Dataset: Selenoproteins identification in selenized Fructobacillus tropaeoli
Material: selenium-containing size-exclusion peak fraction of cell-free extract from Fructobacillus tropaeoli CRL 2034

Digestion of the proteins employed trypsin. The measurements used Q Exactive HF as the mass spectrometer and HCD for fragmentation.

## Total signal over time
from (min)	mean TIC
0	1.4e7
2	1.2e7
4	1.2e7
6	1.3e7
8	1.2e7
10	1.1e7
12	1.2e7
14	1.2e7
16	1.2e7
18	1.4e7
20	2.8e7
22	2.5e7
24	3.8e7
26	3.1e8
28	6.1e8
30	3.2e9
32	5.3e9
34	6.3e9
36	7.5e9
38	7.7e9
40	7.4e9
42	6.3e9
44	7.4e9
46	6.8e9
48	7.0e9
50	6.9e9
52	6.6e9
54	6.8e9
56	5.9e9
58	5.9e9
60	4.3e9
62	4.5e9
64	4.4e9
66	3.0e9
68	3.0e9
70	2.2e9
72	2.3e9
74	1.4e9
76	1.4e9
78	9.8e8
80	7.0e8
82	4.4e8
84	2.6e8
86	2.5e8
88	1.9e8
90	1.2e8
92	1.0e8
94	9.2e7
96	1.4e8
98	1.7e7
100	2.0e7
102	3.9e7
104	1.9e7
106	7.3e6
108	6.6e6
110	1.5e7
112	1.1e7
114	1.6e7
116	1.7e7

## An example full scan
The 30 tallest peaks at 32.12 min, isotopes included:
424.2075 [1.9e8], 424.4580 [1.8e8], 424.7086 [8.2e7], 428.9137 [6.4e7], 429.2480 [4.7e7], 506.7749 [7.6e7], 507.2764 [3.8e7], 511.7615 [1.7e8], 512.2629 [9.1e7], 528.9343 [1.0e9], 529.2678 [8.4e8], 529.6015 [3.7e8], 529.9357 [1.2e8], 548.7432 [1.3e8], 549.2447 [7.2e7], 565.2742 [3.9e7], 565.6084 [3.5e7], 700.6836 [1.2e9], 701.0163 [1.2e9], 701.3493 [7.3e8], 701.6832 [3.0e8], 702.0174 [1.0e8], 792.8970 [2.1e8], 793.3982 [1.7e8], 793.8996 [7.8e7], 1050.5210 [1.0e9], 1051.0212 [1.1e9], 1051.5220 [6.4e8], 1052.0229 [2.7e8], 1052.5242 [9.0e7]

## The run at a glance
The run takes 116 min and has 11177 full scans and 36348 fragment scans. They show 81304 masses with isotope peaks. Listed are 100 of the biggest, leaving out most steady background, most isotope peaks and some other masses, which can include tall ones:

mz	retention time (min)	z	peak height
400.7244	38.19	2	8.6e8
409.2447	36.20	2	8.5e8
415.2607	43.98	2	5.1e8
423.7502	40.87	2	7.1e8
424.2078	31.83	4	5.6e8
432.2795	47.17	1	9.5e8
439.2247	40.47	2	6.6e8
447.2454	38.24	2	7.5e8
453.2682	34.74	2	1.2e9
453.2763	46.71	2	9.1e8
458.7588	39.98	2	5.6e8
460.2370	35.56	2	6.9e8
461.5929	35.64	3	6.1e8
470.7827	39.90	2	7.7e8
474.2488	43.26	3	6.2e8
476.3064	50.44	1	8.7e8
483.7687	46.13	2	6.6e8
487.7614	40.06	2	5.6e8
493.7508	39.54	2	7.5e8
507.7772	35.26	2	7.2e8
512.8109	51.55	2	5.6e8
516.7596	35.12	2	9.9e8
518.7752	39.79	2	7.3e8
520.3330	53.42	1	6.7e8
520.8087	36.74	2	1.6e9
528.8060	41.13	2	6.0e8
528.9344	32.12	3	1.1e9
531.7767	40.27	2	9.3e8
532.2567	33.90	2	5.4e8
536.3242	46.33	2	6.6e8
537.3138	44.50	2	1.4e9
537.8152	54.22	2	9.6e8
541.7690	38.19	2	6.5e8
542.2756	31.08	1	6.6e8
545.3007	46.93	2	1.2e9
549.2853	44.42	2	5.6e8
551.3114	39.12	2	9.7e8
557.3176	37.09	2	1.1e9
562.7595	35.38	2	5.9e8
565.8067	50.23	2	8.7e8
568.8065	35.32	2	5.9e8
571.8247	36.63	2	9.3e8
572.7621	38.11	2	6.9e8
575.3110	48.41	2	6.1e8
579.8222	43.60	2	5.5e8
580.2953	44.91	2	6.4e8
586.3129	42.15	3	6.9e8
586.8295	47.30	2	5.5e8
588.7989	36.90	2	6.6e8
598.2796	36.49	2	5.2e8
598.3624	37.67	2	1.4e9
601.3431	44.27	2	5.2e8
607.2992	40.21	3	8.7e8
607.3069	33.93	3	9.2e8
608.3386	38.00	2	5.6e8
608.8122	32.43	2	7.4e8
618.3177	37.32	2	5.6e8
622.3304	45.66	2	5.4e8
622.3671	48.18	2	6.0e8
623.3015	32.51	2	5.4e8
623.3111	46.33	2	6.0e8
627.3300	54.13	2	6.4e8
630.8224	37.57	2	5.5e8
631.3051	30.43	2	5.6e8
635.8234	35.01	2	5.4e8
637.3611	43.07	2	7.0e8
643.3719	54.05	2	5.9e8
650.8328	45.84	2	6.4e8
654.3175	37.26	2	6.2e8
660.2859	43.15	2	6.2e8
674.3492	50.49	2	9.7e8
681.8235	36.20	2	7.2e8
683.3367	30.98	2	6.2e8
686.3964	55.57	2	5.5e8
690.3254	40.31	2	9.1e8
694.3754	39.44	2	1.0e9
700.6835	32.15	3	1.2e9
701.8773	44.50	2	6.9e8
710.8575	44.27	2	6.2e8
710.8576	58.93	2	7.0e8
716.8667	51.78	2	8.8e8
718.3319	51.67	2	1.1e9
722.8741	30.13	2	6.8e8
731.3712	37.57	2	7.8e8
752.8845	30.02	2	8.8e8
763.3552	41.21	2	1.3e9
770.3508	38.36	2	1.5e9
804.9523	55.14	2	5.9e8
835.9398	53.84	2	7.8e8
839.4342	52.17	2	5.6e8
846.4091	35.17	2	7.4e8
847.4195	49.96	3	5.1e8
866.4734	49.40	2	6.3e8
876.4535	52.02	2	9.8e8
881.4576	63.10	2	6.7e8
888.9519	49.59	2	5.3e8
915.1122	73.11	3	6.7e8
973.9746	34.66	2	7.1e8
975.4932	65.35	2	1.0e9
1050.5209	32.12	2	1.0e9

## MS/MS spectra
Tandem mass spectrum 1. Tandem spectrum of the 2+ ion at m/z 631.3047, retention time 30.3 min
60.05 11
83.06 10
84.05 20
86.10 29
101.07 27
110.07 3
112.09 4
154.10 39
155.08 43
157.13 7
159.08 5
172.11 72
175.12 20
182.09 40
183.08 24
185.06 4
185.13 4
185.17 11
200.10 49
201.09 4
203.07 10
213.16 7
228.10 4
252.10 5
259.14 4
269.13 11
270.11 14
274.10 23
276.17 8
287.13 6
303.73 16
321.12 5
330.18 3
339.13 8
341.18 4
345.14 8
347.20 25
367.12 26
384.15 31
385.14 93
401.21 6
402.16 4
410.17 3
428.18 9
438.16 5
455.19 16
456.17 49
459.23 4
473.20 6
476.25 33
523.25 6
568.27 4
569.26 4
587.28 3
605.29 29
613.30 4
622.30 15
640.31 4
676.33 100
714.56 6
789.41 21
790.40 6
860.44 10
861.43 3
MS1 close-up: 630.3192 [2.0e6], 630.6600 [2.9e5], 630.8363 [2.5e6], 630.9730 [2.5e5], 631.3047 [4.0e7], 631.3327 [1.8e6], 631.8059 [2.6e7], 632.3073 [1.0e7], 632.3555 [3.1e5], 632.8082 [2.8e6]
Proposed peptide: QASDAIAEEATR
Match confidence: 99%
Also possible: nothing close
Ions assigned: 60.05 [immonium S], 84.05 [immonium E-H2O], 86.10 [immonium L/I], 101.07 [a1], 112.09 [immonium R-NH3], 157.13 [internal-AI-CO], 159.08 [internal-AS], 172.11 [a2], 175.12 [y1], 182.09 [b2-H2O], 183.08 [b2-NH3], 185.06 [internal-SD-H2O], 185.13 [internal-AI], 200.10 [b2], 201.09 [internal-AE], 203.07 [internal-SD], 259.14 [a3], 269.13 [b3-H2O], 270.11 [b3-NH3], 274.10 [internal-ASD], 276.17 [y2], 287.13 [b3], 330.18 [y3-NH3], 345.14 [internal-ASDA], 347.20 [y3], 384.15 [b4-H2O], 385.14 [b4-NH3], 402.16 [b4], 455.19 [b5-H2O], 456.17 [b5-NH3], 473.20 [b5], 476.25 [y4], 568.27 [b6-H2O], 569.26 [b6-NH3], 587.28 [y5-H2O], 605.29 [y5], 622.30 [prec-H2O 2+], 676.33 [y6], 789.41 [y7], 860.44 [y8]

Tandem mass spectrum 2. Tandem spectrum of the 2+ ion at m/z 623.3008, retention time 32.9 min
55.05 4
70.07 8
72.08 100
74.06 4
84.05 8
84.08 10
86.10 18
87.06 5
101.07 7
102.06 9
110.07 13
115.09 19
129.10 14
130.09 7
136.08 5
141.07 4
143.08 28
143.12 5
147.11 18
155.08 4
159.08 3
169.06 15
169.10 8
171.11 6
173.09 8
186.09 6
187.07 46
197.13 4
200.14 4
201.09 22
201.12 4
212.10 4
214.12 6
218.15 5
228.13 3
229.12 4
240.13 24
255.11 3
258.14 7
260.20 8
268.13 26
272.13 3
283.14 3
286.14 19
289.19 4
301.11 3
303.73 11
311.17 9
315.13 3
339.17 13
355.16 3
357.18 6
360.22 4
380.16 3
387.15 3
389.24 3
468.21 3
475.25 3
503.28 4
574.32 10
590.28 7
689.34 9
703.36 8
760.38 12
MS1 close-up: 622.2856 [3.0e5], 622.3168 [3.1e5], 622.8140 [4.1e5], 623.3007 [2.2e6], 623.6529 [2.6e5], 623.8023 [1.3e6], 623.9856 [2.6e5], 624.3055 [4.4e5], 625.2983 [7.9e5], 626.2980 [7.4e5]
Proposed peptide: EGVAEADANELK
Match confidence: 99%
Also possible: nothing close
Ions assigned: 72.08 [immonium V], 84.05 [immonium E-H2O], 84.08 [immonium K-NH3], 86.10 [immonium L/I], 87.06 [immonium N], 102.06 [a1], 129.10 [y1-H2O], 130.09 [y1-NH3], 143.12 [internal-VA-CO], 147.11 [y1], 159.08 [a2], 169.06 [b2-H2O], 171.11 [internal-VA], 173.09 [internal-AE-CO], 186.09 [internal-AN], 187.07 [b2], 201.09 [internal-AE], 228.13 [internal-GVA], 258.14 [a3], 260.20 [y2], 268.13 [b3-H2O], 286.14 [b3], 301.11 [internal-DAN], 315.13 [internal-ANE], 339.17 [b4-H2O], 357.18 [b4], 387.15 [internal-AEAD], 389.24 [y3], 468.21 [b5-H2O], 503.28 [y4], 574.32 [y5], 689.34 [y6], 760.38 [y7]

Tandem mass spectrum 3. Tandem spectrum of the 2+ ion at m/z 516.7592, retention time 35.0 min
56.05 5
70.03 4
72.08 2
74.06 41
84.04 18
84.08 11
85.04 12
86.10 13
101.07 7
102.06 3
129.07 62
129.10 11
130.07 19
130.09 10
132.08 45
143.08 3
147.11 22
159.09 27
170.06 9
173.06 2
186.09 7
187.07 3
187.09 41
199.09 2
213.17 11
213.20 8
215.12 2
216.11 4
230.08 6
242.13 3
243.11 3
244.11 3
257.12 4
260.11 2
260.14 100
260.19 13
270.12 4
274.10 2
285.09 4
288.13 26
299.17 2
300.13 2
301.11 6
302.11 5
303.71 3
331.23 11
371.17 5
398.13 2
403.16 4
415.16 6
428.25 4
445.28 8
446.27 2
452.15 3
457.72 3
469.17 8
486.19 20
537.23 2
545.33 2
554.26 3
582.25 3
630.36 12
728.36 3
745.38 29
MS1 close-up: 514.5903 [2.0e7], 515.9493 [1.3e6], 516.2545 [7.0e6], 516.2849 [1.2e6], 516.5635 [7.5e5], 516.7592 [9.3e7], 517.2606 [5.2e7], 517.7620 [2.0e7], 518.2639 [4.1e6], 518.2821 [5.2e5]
Proposed peptide: TWDNANALK
Match confidence: 99%
Also possible: nothing close
Ions assigned: 74.06 [a1], 84.08 [immonium K-NH3], 86.10 [immonium L/I], 129.10 [y1-H2O], 130.09 [y1-NH3], 147.11 [y1], 159.09 [immonium W], 186.09 [internal-NA], 230.08 [internal-DN], 257.12 [internal-ANA], 260.14 [a2], 260.19 [y2], 270.12 [b2-H2O], 288.13 [b2], 299.17 [internal-NAL], 300.13 [internal-NAN], 301.11 [internal-DNA], 302.11 [internal-WD], 331.23 [y3], 371.17 [internal-NANA], 403.16 [b3], 415.16 [internal-DNAN], 428.25 [y4-NH3], 445.28 [y4], 457.72 [y8-NH3 2+], 630.36 [y6], 728.36 [y7-NH3], 745.38 [y7]

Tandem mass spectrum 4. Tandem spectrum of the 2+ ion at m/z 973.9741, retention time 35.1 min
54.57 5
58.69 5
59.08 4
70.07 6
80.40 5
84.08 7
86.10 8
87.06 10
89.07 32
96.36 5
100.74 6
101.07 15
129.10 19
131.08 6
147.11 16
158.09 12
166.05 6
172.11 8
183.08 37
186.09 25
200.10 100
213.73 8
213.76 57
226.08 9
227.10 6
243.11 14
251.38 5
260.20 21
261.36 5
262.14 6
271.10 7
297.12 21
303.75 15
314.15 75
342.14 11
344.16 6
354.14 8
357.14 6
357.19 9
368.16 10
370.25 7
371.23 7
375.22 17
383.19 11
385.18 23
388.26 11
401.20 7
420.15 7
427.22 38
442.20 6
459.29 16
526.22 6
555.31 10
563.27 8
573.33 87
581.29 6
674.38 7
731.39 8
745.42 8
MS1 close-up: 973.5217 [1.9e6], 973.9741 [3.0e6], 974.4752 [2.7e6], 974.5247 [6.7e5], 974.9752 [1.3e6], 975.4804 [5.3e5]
Proposed peptide: AQNAGTDTLNTDTANAQLK
Match confidence: 99%
Also possible: nothing close
Ions assigned: 84.08 [immonium K-NH3], 86.10 [immonium L/I], 87.06 [immonium N], 101.07 [immonium Q], 129.10 [y1-H2O], 147.11 [y1], 158.09 [internal-NA-CO], 172.11 [a2], 183.08 [b2-NH3], 186.09 [internal-NA], 200.10 [b2], 243.11 [internal-QN], 260.20 [y2], 297.12 [b3-NH3], 314.15 [b3], 344.16 [internal-NAGT], 357.19 [a4], 368.16 [b4-NH3], 371.23 [y3-NH3], 385.18 [b4], 388.26 [y3], 442.20 [b5], 459.29 [y4], 526.22 [b6-NH3], 745.42 [y7]

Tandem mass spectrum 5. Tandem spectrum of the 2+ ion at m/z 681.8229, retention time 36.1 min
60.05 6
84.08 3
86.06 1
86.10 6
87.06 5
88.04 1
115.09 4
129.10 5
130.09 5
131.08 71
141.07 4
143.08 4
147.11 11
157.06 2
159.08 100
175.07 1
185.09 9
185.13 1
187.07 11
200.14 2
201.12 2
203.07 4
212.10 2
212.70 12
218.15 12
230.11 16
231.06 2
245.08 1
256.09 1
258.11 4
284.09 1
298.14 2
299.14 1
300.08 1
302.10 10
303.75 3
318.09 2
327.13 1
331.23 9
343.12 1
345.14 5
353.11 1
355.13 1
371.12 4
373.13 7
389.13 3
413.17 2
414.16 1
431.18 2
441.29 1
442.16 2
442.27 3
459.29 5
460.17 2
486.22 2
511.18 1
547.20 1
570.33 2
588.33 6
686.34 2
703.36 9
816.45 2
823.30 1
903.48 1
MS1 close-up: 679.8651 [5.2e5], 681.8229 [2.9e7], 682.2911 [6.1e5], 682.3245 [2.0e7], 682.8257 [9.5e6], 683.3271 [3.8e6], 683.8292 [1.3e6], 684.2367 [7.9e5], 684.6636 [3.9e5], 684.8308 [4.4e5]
Proposed peptide: SAADDSLDEQLAK
Match confidence: 99%
Also possible: nothing close
Ions assigned: 60.05 [a1], 84.08 [immonium K-NH3], 86.10 [immonium L/I], 88.04 [immonium D], 115.09 [internal-AA-CO], 129.10 [y1-H2O], 130.09 [y1-NH3], 131.08 [a2], 141.07 [b2-H2O], 143.08 [internal-AA], 147.11 [y1], 159.08 [b2], 175.07 [internal-DS-CO], 185.13 [internal-LA], 187.07 [internal-AD], 200.14 [y2-H2O], 201.12 [y2-NH3], 203.07 [internal-DS], 212.10 [b3-H2O], 218.15 [y2], 230.11 [b3], 231.06 [internal-DD], 245.08 [internal-DE], 258.11 [internal-EQ], 300.08 [internal-DDS-H2O], 302.10 [internal-ADD], 318.09 [internal-DDS], 327.13 [b4-H2O], 331.23 [y3], 345.14 [b4], 373.13 [internal-DEQ], 389.13 [internal-ADDS], 431.18 [internal-DDSL], 442.16 [b5-H2O], 442.27 [y4-NH3], 459.29 [y4], 460.17 [b5], 486.22 [internal-LDEQ], 547.20 [b6], 570.33 [y5-H2O], 588.33 [y5], 686.34 [y6-NH3], 703.36 [y6], 816.45 [y7], 903.48 [y8]

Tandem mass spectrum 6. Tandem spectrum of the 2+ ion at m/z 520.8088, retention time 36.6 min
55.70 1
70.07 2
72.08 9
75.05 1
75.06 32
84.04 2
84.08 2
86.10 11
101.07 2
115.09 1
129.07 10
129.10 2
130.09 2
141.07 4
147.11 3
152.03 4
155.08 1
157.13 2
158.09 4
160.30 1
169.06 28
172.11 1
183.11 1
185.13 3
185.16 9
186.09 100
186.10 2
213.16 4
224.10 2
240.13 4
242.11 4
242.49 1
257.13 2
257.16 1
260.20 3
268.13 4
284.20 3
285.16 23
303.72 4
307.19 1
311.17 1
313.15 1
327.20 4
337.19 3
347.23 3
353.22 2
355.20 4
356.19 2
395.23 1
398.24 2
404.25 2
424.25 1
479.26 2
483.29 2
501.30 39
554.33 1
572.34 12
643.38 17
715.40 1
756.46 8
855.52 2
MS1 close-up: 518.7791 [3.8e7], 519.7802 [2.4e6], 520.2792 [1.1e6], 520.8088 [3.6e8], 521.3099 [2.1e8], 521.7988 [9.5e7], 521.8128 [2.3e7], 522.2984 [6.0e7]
Proposed peptide: GQVLAAPGSIK
Match confidence: 99%
Also possible: nothing close
Ions assigned: 70.07 [immonium P], 72.08 [immonium V], 84.04 [immonium Q-NH3], 84.08 [immonium K-NH3], 86.10 [immonium L/I], 101.07 [immonium Q], 129.10 [y1-H2O], 130.09 [y1-NH3], 147.11 [y1], 155.08 [internal-PG], 157.13 [internal-LA-CO], 158.09 [a2], 169.06 [b2-NH3], 185.13 [internal-LA], 185.16 [internal-VL-CO], 186.09 [b2], 213.16 [internal-VL], 224.10 [internal-PGS-H2O], 240.13 [internal-AAP], 242.11 [internal-PGS], 257.16 [a3], 260.20 [y2], 268.13 [b3-NH3], 284.20 [internal-VLA], 285.16 [b3], 313.15 [internal-APGS], 347.23 [y3], 353.22 [internal-LAAP], 355.20 [internal-PGSI], 398.24 [b4], 404.25 [y4], 483.29 [y5-H2O], 501.30 [y5], 554.33 [y6-H2O], 572.34 [y6], 643.38 [y7], 756.46 [y8], 855.52 [y9]

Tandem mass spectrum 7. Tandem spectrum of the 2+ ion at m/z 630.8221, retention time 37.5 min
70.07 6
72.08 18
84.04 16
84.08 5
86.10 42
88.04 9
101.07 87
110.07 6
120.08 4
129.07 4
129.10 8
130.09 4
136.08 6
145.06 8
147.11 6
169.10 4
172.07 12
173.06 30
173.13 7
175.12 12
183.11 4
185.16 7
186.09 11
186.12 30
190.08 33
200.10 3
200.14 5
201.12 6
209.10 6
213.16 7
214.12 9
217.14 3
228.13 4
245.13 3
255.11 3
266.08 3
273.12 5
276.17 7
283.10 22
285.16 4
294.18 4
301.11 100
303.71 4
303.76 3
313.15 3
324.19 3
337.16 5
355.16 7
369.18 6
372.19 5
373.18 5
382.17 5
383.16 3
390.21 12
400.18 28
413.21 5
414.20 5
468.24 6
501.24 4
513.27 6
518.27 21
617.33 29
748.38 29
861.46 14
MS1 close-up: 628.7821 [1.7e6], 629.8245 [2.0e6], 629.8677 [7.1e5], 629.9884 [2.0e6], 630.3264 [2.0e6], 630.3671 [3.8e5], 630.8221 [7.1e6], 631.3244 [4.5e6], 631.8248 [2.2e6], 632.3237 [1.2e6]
Proposed peptide: DGQVLMVQNTR
Match confidence: 99%
Also possible: nothing close
Ions assigned: 72.08 [immonium V], 84.04 [immonium Q-NH3], 86.10 [immonium L/I], 88.04 [a1], 101.07 [immonium Q], 145.06 [a2], 173.06 [b2], 175.12 [y1], 185.16 [internal-VL-CO], 186.09 [internal-GQ], 200.14 [internal-QV-CO], 213.16 [internal-VL], 217.14 [internal-LM-CO], 228.13 [internal-QV], 245.13 [internal-LM], 273.12 [a3], 276.17 [y2], 283.10 [b3-H2O], 285.16 [internal-GQV], 301.11 [b3], 372.19 [a4], 373.18 [y3-NH3], 382.17 [b4-H2O], 383.16 [b4-NH3], 390.21 [y3], 400.18 [b4], 501.24 [y4-NH3], 513.27 [b5], 518.27 [y4], 617.33 [y5], 748.38 [y6], 861.46 [y7]

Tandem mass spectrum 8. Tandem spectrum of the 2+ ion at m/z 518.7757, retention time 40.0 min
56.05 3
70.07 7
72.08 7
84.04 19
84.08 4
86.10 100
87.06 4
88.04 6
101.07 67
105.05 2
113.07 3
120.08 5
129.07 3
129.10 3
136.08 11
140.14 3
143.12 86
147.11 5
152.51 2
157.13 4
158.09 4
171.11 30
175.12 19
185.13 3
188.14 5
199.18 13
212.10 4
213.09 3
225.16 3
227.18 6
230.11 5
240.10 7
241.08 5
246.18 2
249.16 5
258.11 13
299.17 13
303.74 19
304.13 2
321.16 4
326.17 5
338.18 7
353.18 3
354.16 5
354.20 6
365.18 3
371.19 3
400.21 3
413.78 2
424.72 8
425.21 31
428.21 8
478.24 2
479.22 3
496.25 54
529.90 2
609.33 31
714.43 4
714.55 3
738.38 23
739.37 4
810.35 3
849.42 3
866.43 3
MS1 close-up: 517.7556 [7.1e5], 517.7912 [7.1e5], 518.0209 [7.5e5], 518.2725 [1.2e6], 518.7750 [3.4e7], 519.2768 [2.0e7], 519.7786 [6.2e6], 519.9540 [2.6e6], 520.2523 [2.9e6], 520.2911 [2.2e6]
Proposed peptide: GLQEIASYR
Match confidence: 99%
Also possible: nothing close
Ions assigned: 84.04 [immonium E-H2O], 86.10 [immonium L/I], 101.07 [immonium Q], 136.08 [immonium Y], 143.12 [a2], 157.13 [internal-IA-CO], 158.09 [y1-NH3], 171.11 [b2], 175.12 [y1], 185.13 [internal-IA], 230.11 [internal-QE-CO], 240.10 [internal-QE-H2O], 258.11 [internal-QE], 299.17 [b3], 321.16 [y2-NH3], 338.18 [y2], 353.18 [internal-LQE-H2O], 371.19 [internal-LQE], 424.72 [y7-H2O 2+], 425.21 [y3], 428.21 [b4], 478.24 [y4-H2O], 479.22 [y4-NH3], 496.25 [y4], 609.33 [y5], 738.38 [y6], 866.43 [y7]

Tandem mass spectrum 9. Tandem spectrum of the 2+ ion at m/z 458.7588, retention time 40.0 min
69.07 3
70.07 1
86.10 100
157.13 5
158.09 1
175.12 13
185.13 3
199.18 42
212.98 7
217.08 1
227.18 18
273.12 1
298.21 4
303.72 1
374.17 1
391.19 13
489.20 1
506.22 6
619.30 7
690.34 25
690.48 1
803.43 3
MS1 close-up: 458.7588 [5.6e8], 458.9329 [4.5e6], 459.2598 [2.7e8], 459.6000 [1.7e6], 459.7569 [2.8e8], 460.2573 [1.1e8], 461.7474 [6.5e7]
Proposed peptide: ILALDTDR
Match confidence: 99%
Also possible: nothing close
Ions assigned: 86.10 [immonium L/I], 157.13 [internal-LA-CO], 158.09 [y1-NH3], 175.12 [y1], 185.13 [internal-LA], 199.18 [a2], 217.08 [internal-DT], 227.18 [b2], 273.12 [y2-NH3], 298.21 [b3], 374.17 [y3-NH3], 391.19 [y3], 489.20 [y4-NH3], 506.22 [y4], 619.30 [y5], 690.34 [y6], 803.43 [y7]

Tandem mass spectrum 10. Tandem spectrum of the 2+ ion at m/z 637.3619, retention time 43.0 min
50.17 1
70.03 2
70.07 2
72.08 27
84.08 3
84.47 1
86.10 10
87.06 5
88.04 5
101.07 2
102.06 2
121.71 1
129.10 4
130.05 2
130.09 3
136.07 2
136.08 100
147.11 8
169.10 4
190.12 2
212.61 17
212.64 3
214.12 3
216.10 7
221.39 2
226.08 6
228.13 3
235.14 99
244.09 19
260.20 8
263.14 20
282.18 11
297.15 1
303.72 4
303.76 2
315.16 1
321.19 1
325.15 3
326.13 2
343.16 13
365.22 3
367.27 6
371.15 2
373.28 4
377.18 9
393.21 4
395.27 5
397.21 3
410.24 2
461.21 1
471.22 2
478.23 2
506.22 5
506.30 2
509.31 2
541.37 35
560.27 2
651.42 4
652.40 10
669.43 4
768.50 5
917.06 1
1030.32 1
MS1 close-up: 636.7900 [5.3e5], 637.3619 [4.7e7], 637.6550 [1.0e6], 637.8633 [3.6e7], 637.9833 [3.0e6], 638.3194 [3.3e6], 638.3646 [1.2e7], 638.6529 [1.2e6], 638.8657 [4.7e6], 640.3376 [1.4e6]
Proposed peptide: YVNEVQPALIK
Match confidence: 99%
Also possible: nothing close
Ions assigned: 70.07 [immonium P], 72.08 [immonium V], 84.08 [immonium K-NH3], 86.10 [immonium L/I], 87.06 [immonium N], 101.07 [immonium Q], 102.06 [immonium E], 129.10 [y1-H2O], 130.09 [y1-NH3], 136.08 [immonium Y], 147.11 [y1], 169.10 [internal-PA], 214.12 [internal-VN], 216.10 [internal-NE-CO], 226.08 [internal-NE-H2O], 228.13 [internal-VQ], 235.14 [a2], 244.09 [internal-NE], 260.20 [y2], 263.14 [b2], 282.18 [internal-PAL], 297.15 [internal-QPA], 325.15 [internal-VNE-H2O], 343.16 [internal-VNE], 373.28 [y3], 377.18 [b3], 395.27 [internal-PALI], 410.24 [internal-QPAL], 471.22 [internal-NEVQ], 478.23 [a4], 506.22 [b4], 506.30 [y9 2+], 541.37 [y5], 652.40 [y6-NH3], 669.43 [y6], 768.50 [y7]

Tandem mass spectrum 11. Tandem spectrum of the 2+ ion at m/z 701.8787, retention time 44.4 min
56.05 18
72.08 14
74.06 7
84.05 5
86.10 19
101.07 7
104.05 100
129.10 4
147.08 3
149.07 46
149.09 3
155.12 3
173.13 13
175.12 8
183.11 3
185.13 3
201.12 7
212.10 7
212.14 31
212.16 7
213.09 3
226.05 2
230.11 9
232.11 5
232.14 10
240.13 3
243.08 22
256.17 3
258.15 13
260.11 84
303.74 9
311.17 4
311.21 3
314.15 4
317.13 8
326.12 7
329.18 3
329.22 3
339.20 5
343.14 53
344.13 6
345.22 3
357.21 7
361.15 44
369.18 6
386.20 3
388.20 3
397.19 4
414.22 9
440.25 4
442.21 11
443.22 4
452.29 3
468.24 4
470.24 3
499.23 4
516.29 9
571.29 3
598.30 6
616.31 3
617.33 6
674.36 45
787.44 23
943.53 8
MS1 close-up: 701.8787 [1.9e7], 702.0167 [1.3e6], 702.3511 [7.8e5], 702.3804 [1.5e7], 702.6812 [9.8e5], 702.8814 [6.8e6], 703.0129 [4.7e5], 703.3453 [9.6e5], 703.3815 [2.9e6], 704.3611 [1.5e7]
Proposed peptide: MQTVGVIGTGNIGR
Match confidence: 99%
Also possible: nothing close
Ions assigned: 72.08 [immonium V], 74.06 [immonium T], 84.05 [immonium Q-NH3], 86.10 [immonium L/I], 101.07 [immonium Q], 104.05 [immonium M], 173.13 [internal-TV-CO], 175.12 [y1], 183.11 [internal-TV-H2O], 201.12 [internal-TV], 212.10 [internal-QT-H2O], 230.11 [internal-QT], 232.11 [a2], 232.14 [y2], 240.13 [internal-TVG-H2O], 243.08 [b2-NH3], 256.17 [internal-VGV], 258.15 [internal-TVG], 260.11 [b2], 311.17 [internal-QTV-H2O], 329.18 [internal-QTV], 343.14 [b3-H2O], 345.22 [y3], 357.21 [internal-TVGV], 361.15 [b3], 386.20 [internal-QTVG], 442.21 [b4-H2O], 499.23 [b5-H2O], 516.29 [y5], 598.30 [b6-H2O], 616.31 [b6], 617.33 [y6], 674.36 [y7], 787.44 [y8], 943.53 [y10]

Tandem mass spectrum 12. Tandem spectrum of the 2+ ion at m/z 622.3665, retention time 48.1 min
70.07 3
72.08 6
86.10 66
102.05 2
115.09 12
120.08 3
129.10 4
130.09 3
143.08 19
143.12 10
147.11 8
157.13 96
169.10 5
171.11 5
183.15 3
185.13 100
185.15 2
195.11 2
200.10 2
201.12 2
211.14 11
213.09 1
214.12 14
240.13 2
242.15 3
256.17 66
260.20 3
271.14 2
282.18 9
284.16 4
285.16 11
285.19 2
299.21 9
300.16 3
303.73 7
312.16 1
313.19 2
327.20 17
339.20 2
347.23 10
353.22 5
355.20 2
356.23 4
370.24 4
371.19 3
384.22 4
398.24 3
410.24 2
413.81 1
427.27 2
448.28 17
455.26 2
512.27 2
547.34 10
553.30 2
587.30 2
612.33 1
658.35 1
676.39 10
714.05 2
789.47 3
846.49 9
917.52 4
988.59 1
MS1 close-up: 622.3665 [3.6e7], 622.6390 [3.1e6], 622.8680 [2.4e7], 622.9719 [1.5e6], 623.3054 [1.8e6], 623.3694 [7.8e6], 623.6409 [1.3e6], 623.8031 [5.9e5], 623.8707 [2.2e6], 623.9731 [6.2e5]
Proposed peptide: ALAAAGLEVTSIK
Match confidence: 99%
Also possible: nothing close
Ions assigned: 72.08 [immonium V], 86.10 [immonium L/I], 102.05 [immonium E], 115.09 [internal-AA-CO], 129.10 [y1-H2O], 130.09 [y1-NH3], 143.08 [internal-AA], 143.12 [internal-GL-CO], 147.11 [y1], 157.13 [a2], 171.11 [internal-GL], 185.13 [b2], 200.10 [internal-AAG], 201.12 [internal-VT], 214.12 [internal-AAA], 242.15 [internal-AGL], 256.17 [b3], 260.20 [y2], 271.14 [internal-AAAG], 299.21 [a4], 300.16 [internal-GLE], 313.19 [internal-AAGL], 327.20 [b4], 347.23 [y3], 370.24 [a5], 371.19 [internal-AGLE], 398.24 [b5], 427.27 [a6], 448.28 [y4], 455.26 [b6], 547.34 [y5], 676.39 [y6], 789.47 [y7], 846.49 [y8], 917.52 [y9]

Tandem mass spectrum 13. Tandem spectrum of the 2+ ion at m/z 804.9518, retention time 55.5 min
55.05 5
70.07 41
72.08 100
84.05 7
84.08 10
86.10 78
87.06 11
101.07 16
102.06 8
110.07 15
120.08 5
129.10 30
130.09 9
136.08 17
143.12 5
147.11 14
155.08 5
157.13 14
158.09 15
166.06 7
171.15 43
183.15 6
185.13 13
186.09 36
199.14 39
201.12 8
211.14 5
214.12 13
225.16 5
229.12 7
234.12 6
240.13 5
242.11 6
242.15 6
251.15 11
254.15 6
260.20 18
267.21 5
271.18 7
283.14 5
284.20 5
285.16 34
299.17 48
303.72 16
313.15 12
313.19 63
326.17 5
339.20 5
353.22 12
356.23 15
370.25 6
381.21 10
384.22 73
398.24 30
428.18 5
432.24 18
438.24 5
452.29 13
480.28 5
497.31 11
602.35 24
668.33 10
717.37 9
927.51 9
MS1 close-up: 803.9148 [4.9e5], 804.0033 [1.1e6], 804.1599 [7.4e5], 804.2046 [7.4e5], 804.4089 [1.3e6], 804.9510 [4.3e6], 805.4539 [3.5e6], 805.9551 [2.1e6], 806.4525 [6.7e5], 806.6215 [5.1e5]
Proposed peptide: VVNALGQPIDGLGDLK
Match confidence: 99%
Also possible: nothing close
Ions assigned: 70.07 [immonium P], 72.08 [immonium V], 84.05 [immonium Q-NH3], 84.08 [immonium K-NH3], 86.10 [immonium L/I], 87.06 [immonium N], 101.07 [immonium Q], 129.10 [y1-H2O], 130.09 [y1-NH3], 147.11 [y1], 157.13 [internal-AL-CO], 158.09 [internal-NA-CO], 171.15 [a2], 183.15 [internal-PI-CO], 185.13 [internal-AL], 186.09 [internal-NA], 199.14 [b2], 201.12 [internal-ID-CO], 211.14 [internal-PI], 214.12 [internal-VN], 229.12 [internal-ID], 242.15 [internal-ALG], 260.20 [y2], 283.14 [internal-GQP], 285.16 [internal-VNA], 299.17 [internal-NAL], 313.19 [b3], 326.17 [internal-PID], 339.20 [internal-QPI], 356.23 [a4], 384.22 [b4], 398.24 [internal-VNAL], 432.24 [y4], 480.28 [b5-NH3], 497.31 [b5], 602.35 [y6], 717.37 [y7], 927.51 [y9]

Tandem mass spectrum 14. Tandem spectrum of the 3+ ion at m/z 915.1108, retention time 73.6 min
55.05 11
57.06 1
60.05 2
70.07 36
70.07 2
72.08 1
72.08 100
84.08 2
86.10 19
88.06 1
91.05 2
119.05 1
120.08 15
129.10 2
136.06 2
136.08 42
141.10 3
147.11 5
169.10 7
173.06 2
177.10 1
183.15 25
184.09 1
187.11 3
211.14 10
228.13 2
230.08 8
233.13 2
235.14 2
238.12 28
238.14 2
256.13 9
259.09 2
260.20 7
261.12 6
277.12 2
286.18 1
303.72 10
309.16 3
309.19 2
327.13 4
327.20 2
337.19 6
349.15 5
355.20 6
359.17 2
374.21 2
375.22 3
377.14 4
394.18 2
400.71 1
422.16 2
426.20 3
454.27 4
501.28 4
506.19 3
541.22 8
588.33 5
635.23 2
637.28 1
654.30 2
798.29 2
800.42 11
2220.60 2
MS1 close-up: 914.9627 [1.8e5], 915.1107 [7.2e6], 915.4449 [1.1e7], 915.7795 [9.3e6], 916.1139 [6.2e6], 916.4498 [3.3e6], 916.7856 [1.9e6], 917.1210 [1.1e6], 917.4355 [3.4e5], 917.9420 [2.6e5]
Proposed peptide: DGGFEEYFTAPASVVYPIPDNVDLK
Match confidence: 90%
Also possible: nothing close
Ions assigned: 60.05 [immonium S], 70.07 [immonium P], 72.08 [immonium V], 84.08 [immonium K-NH3], 86.10 [immonium L/I], 120.08 [immonium F], 129.10 [y1-H2O], 136.08 [immonium Y], 141.10 [internal-AP-CO], 147.11 [y1], 169.10 [internal-AP], 173.06 [b2], 183.15 [internal-PI-CO], 187.11 [internal-SV], 211.14 [internal-PI], 230.08 [b3], 233.13 [internal-YP-CO], 238.12 [internal-PAS-H2O], 256.13 [internal-PAS], 259.09 [internal-EE], 260.20 [y2], 261.12 [internal-YP], 277.12 [internal-FE], 286.18 [internal-SVV], 327.13 [internal-PDN], 349.15 [a4], 355.20 [internal-PASV], 374.21 [internal-YPI], 375.22 [y3], 377.14 [b4], 400.71 [y7 2+], 422.16 [internal-EEY], 426.20 [internal-PDNV], 454.27 [internal-PASVV], 506.19 [b5], 541.22 [internal-PDNVD], 588.33 [y5], 635.23 [b6], 798.29 [b7], 800.42 [y7]

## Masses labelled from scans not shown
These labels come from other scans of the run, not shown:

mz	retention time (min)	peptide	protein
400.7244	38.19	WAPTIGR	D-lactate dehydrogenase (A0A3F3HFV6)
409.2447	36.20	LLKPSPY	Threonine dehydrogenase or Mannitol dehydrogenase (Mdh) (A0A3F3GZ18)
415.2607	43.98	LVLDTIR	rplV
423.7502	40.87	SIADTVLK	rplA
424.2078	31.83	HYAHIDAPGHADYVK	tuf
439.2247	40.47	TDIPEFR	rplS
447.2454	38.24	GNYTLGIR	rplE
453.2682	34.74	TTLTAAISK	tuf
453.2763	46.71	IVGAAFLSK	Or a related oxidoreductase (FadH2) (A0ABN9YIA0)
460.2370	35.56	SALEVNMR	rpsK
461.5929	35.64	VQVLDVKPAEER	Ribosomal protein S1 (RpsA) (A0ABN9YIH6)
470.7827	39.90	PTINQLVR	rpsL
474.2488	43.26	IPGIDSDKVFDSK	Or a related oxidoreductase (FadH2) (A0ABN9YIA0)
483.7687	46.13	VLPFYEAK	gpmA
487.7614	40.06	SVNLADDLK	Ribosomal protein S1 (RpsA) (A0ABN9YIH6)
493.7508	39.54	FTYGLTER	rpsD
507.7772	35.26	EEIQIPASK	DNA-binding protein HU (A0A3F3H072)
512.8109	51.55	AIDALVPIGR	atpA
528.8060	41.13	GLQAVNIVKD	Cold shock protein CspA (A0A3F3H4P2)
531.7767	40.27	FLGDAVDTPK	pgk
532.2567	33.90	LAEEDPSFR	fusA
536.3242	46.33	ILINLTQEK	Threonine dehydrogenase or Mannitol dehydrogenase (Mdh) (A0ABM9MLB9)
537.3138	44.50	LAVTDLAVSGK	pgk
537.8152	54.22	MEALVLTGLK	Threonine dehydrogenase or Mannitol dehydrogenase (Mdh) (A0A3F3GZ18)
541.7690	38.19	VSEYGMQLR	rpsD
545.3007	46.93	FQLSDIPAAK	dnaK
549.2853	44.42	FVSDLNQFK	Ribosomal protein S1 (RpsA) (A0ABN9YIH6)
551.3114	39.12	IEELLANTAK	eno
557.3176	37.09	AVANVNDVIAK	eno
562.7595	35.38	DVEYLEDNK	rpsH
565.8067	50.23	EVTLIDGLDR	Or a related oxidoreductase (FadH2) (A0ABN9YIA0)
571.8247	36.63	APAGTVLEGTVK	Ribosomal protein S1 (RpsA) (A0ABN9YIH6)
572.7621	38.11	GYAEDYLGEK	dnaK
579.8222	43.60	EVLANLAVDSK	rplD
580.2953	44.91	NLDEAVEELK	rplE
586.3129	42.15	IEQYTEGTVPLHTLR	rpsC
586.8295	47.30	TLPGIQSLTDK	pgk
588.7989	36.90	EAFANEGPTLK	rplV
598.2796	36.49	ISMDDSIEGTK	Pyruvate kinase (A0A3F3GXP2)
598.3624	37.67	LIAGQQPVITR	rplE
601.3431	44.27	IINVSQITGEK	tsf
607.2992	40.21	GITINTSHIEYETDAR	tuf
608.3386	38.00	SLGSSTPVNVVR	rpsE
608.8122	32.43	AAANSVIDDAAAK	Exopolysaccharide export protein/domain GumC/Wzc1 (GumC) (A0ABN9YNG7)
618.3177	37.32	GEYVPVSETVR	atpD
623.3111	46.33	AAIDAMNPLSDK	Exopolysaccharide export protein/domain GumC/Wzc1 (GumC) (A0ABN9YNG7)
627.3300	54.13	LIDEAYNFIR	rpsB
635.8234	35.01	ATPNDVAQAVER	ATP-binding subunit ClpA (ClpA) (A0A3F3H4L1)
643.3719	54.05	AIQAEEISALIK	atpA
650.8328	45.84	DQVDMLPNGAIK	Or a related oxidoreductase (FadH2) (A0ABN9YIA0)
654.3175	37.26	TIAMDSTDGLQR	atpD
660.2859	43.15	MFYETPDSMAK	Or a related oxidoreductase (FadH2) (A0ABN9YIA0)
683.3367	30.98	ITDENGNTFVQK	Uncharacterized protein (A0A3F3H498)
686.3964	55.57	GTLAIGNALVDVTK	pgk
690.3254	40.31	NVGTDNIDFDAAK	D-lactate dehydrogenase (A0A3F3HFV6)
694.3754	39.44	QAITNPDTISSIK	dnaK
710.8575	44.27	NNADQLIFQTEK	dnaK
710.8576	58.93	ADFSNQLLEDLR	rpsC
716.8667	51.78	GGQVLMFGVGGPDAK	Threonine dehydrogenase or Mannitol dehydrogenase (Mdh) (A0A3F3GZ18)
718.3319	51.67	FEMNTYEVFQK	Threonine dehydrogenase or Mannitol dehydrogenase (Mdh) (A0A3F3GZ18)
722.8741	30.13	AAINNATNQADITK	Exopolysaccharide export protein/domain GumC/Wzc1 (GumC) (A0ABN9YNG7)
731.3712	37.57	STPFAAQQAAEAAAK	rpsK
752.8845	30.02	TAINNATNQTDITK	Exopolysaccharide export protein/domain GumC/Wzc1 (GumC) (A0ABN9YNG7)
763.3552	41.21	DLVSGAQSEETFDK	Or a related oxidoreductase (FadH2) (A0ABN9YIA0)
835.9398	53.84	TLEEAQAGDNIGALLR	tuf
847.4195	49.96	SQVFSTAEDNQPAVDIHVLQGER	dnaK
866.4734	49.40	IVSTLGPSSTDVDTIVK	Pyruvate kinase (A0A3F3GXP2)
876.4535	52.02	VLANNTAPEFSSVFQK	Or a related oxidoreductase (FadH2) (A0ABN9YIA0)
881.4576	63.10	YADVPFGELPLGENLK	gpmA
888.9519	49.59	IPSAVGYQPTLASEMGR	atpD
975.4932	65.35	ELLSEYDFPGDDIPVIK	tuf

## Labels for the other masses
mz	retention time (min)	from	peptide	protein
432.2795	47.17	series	likely an ethoxylated polymer, one of a series 44.026 Da apart in neutral mass	-
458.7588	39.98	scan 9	ILALDTDR	Ribosomal protein S1 (RpsA) (A0ABN9YIH6)
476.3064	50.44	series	likely an ethoxylated polymer, one of a series 44.026 Da apart in neutral mass	-
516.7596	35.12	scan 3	TWDNANALK	Or a related oxidoreductase (FadH2) (A0ABN9YIA0)
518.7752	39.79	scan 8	GLQEIASYR	rpsM
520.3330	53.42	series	likely an ethoxylated polymer, one of a series 44.026 Da apart in neutral mass	-
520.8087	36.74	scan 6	GQVLAAPGSIK	tuf
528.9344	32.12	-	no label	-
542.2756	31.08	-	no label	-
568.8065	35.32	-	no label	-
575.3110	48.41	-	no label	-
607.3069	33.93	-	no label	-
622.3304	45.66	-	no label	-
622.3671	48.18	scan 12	ALAAAGLEVTSIK	rpsK
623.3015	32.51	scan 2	EGVAEADANELK	rplL
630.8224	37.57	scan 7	DGQVLMVQNTR	pgk
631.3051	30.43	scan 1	QASDAIAEEATR	rpsB
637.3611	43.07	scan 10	YVNEVQPALIK	rplE
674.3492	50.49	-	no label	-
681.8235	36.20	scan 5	SAADDSLDEQLAK	Late embryogenesis abundant protein (A0A3F3GWU1)
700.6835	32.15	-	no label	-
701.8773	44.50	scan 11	MQTVGVIGTGNIGR	D-lactate dehydrogenase (A0A3F3HFV6)
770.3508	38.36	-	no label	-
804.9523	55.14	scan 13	VVNALGQPIDGLGDLK	atpA
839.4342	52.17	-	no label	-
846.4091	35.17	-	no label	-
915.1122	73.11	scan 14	DGGFEEYFTAPASVVYPIPDNVDLK	Threonine dehydrogenase or Mannitol dehydrogenase (Mdh) (A0A3F3GZ18)
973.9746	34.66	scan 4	AQNAGTDTLNTDTANAQLK	Exopolysaccharide export protein/domain GumC/Wzc1 (GumC) (A0ABN9YNG7)
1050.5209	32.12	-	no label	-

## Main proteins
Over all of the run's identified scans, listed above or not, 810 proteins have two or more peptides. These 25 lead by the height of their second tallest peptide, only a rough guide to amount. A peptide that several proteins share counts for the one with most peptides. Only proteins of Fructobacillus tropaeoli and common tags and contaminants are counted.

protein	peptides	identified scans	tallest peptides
Elongation factor Tu (tuf, A0A3F3H228)	56	412	1.6e9 1.5e9 1.2e9
Chaperone protein DnaK (dnaK, A0ABN9YJH5)	64	248	1.2e9 1.0e9 8.8e8
Phosphoglycerate kinase (pgk, A0A3F3H4C0)	51	170	1.4e9 1.0e9 9.3e8
Or a related oxidoreductase (FadH2) (R53137_KAKDMLNK_00078, A0ABN9YIA0)	57	244	1.3e9 9.9e8 9.8e8
Enolase (eno, A0A3F3HFR4)	44	237	1.1e9 9.7e8 5.0e8
Threonine dehydrogenase or Mannitol dehydrogenase (Mdh) (FTRO_0013510, A0A3F3GZ18)	42	156	1.1e9 9.6e8 8.8e8
D-lactate dehydrogenase (FTRO_0060350, A0A3F3HFV6)	43	132	9.1e8 8.6e8 6.9e8
Large ribosomal subunit protein uL5 (rplE, A0A3F3HBK9)	21	59	1.4e9 7.5e8 7.0e8
Exopolysaccharide export protein/domain GumC/Wzc1 (GumC) (R53137_KAKDMLNK_00104, A0ABN9YNG7)	162	303	8.8e8 7.4e8 7.1e8
Small ribosomal subunit protein uS3 (rpsC, A0A3F3H220)	19	179	7.0e8 6.9e8 4.5e8
Small ribosomal subunit protein uS11 (rpsK, A0A3F3H9W2)	4	27	7.8e8 6.9e8 6.0e8
2,3-bisphosphoglycerate-dependent phosphoglycerate mutase (gpmA, A0A3F3HHC1)	28	103	6.7e8 6.6e8 4.9e8
Small ribosomal subunit protein uS4 (rpsD, A0A3F3HEL2)	22	49	7.5e8 6.5e8 4.6e8
Ribosomal protein S1 (RpsA) (R53137_KAKDMLNK_00085, A0ABN9YIH6)	29	61	9.3e8 6.1e8 5.6e8
ATP synthase subunit alpha (atpA, A0A3F3HG85)	31	106	5.9e8 5.9e8 5.6e8
ATP synthase subunit beta (atpD, A0A3F3H0Q5)	46	111	6.2e8 5.6e8 5.3e8
Small ribosomal subunit protein uS2 (rpsB, A0A3F3H1K1)	28	74	6.4e8 5.6e8 5.0e8
Pyruvate kinase (FTRO_0020520, A0A3F3GXP2)	51	125	6.3e8 5.2e8 4.7e8
Large ribosomal subunit protein uL22 (rplV, A0A3F3H3R2)	12	31	6.6e8 5.1e8 4.5e8
Large ribosomal subunit protein uL4 (rplD, A0A3F3H028)	18	60	5.5e8 5.0e8 4.5e8
Threonine dehydrogenase or Mannitol dehydrogenase (Mdh) (R53137_KAKDMLNK_00044, A0ABM9MLB9)	13	25	6.6e8 4.8e8 4.7e8
Large ribosomal subunit protein bL19 (rplS, A0A3F3GX72)	9	22	6.6e8 4.6e8 6.1e7
ATP-binding subunit ClpA (ClpA) (FTRO_0080070, A0A3F3H4L1)	55	152	5.4e8 4.5e8 4.3e8
Small ribosomal subunit protein uS13 (rpsM, A0A3F3HFI0)	9	10	7.3e8 4.5e8 3.2e8
Small ribosomal subunit protein uS12 (rpsL, A0A3F3HBP2)	8	14	7.7e8 4.1e8 1.4e7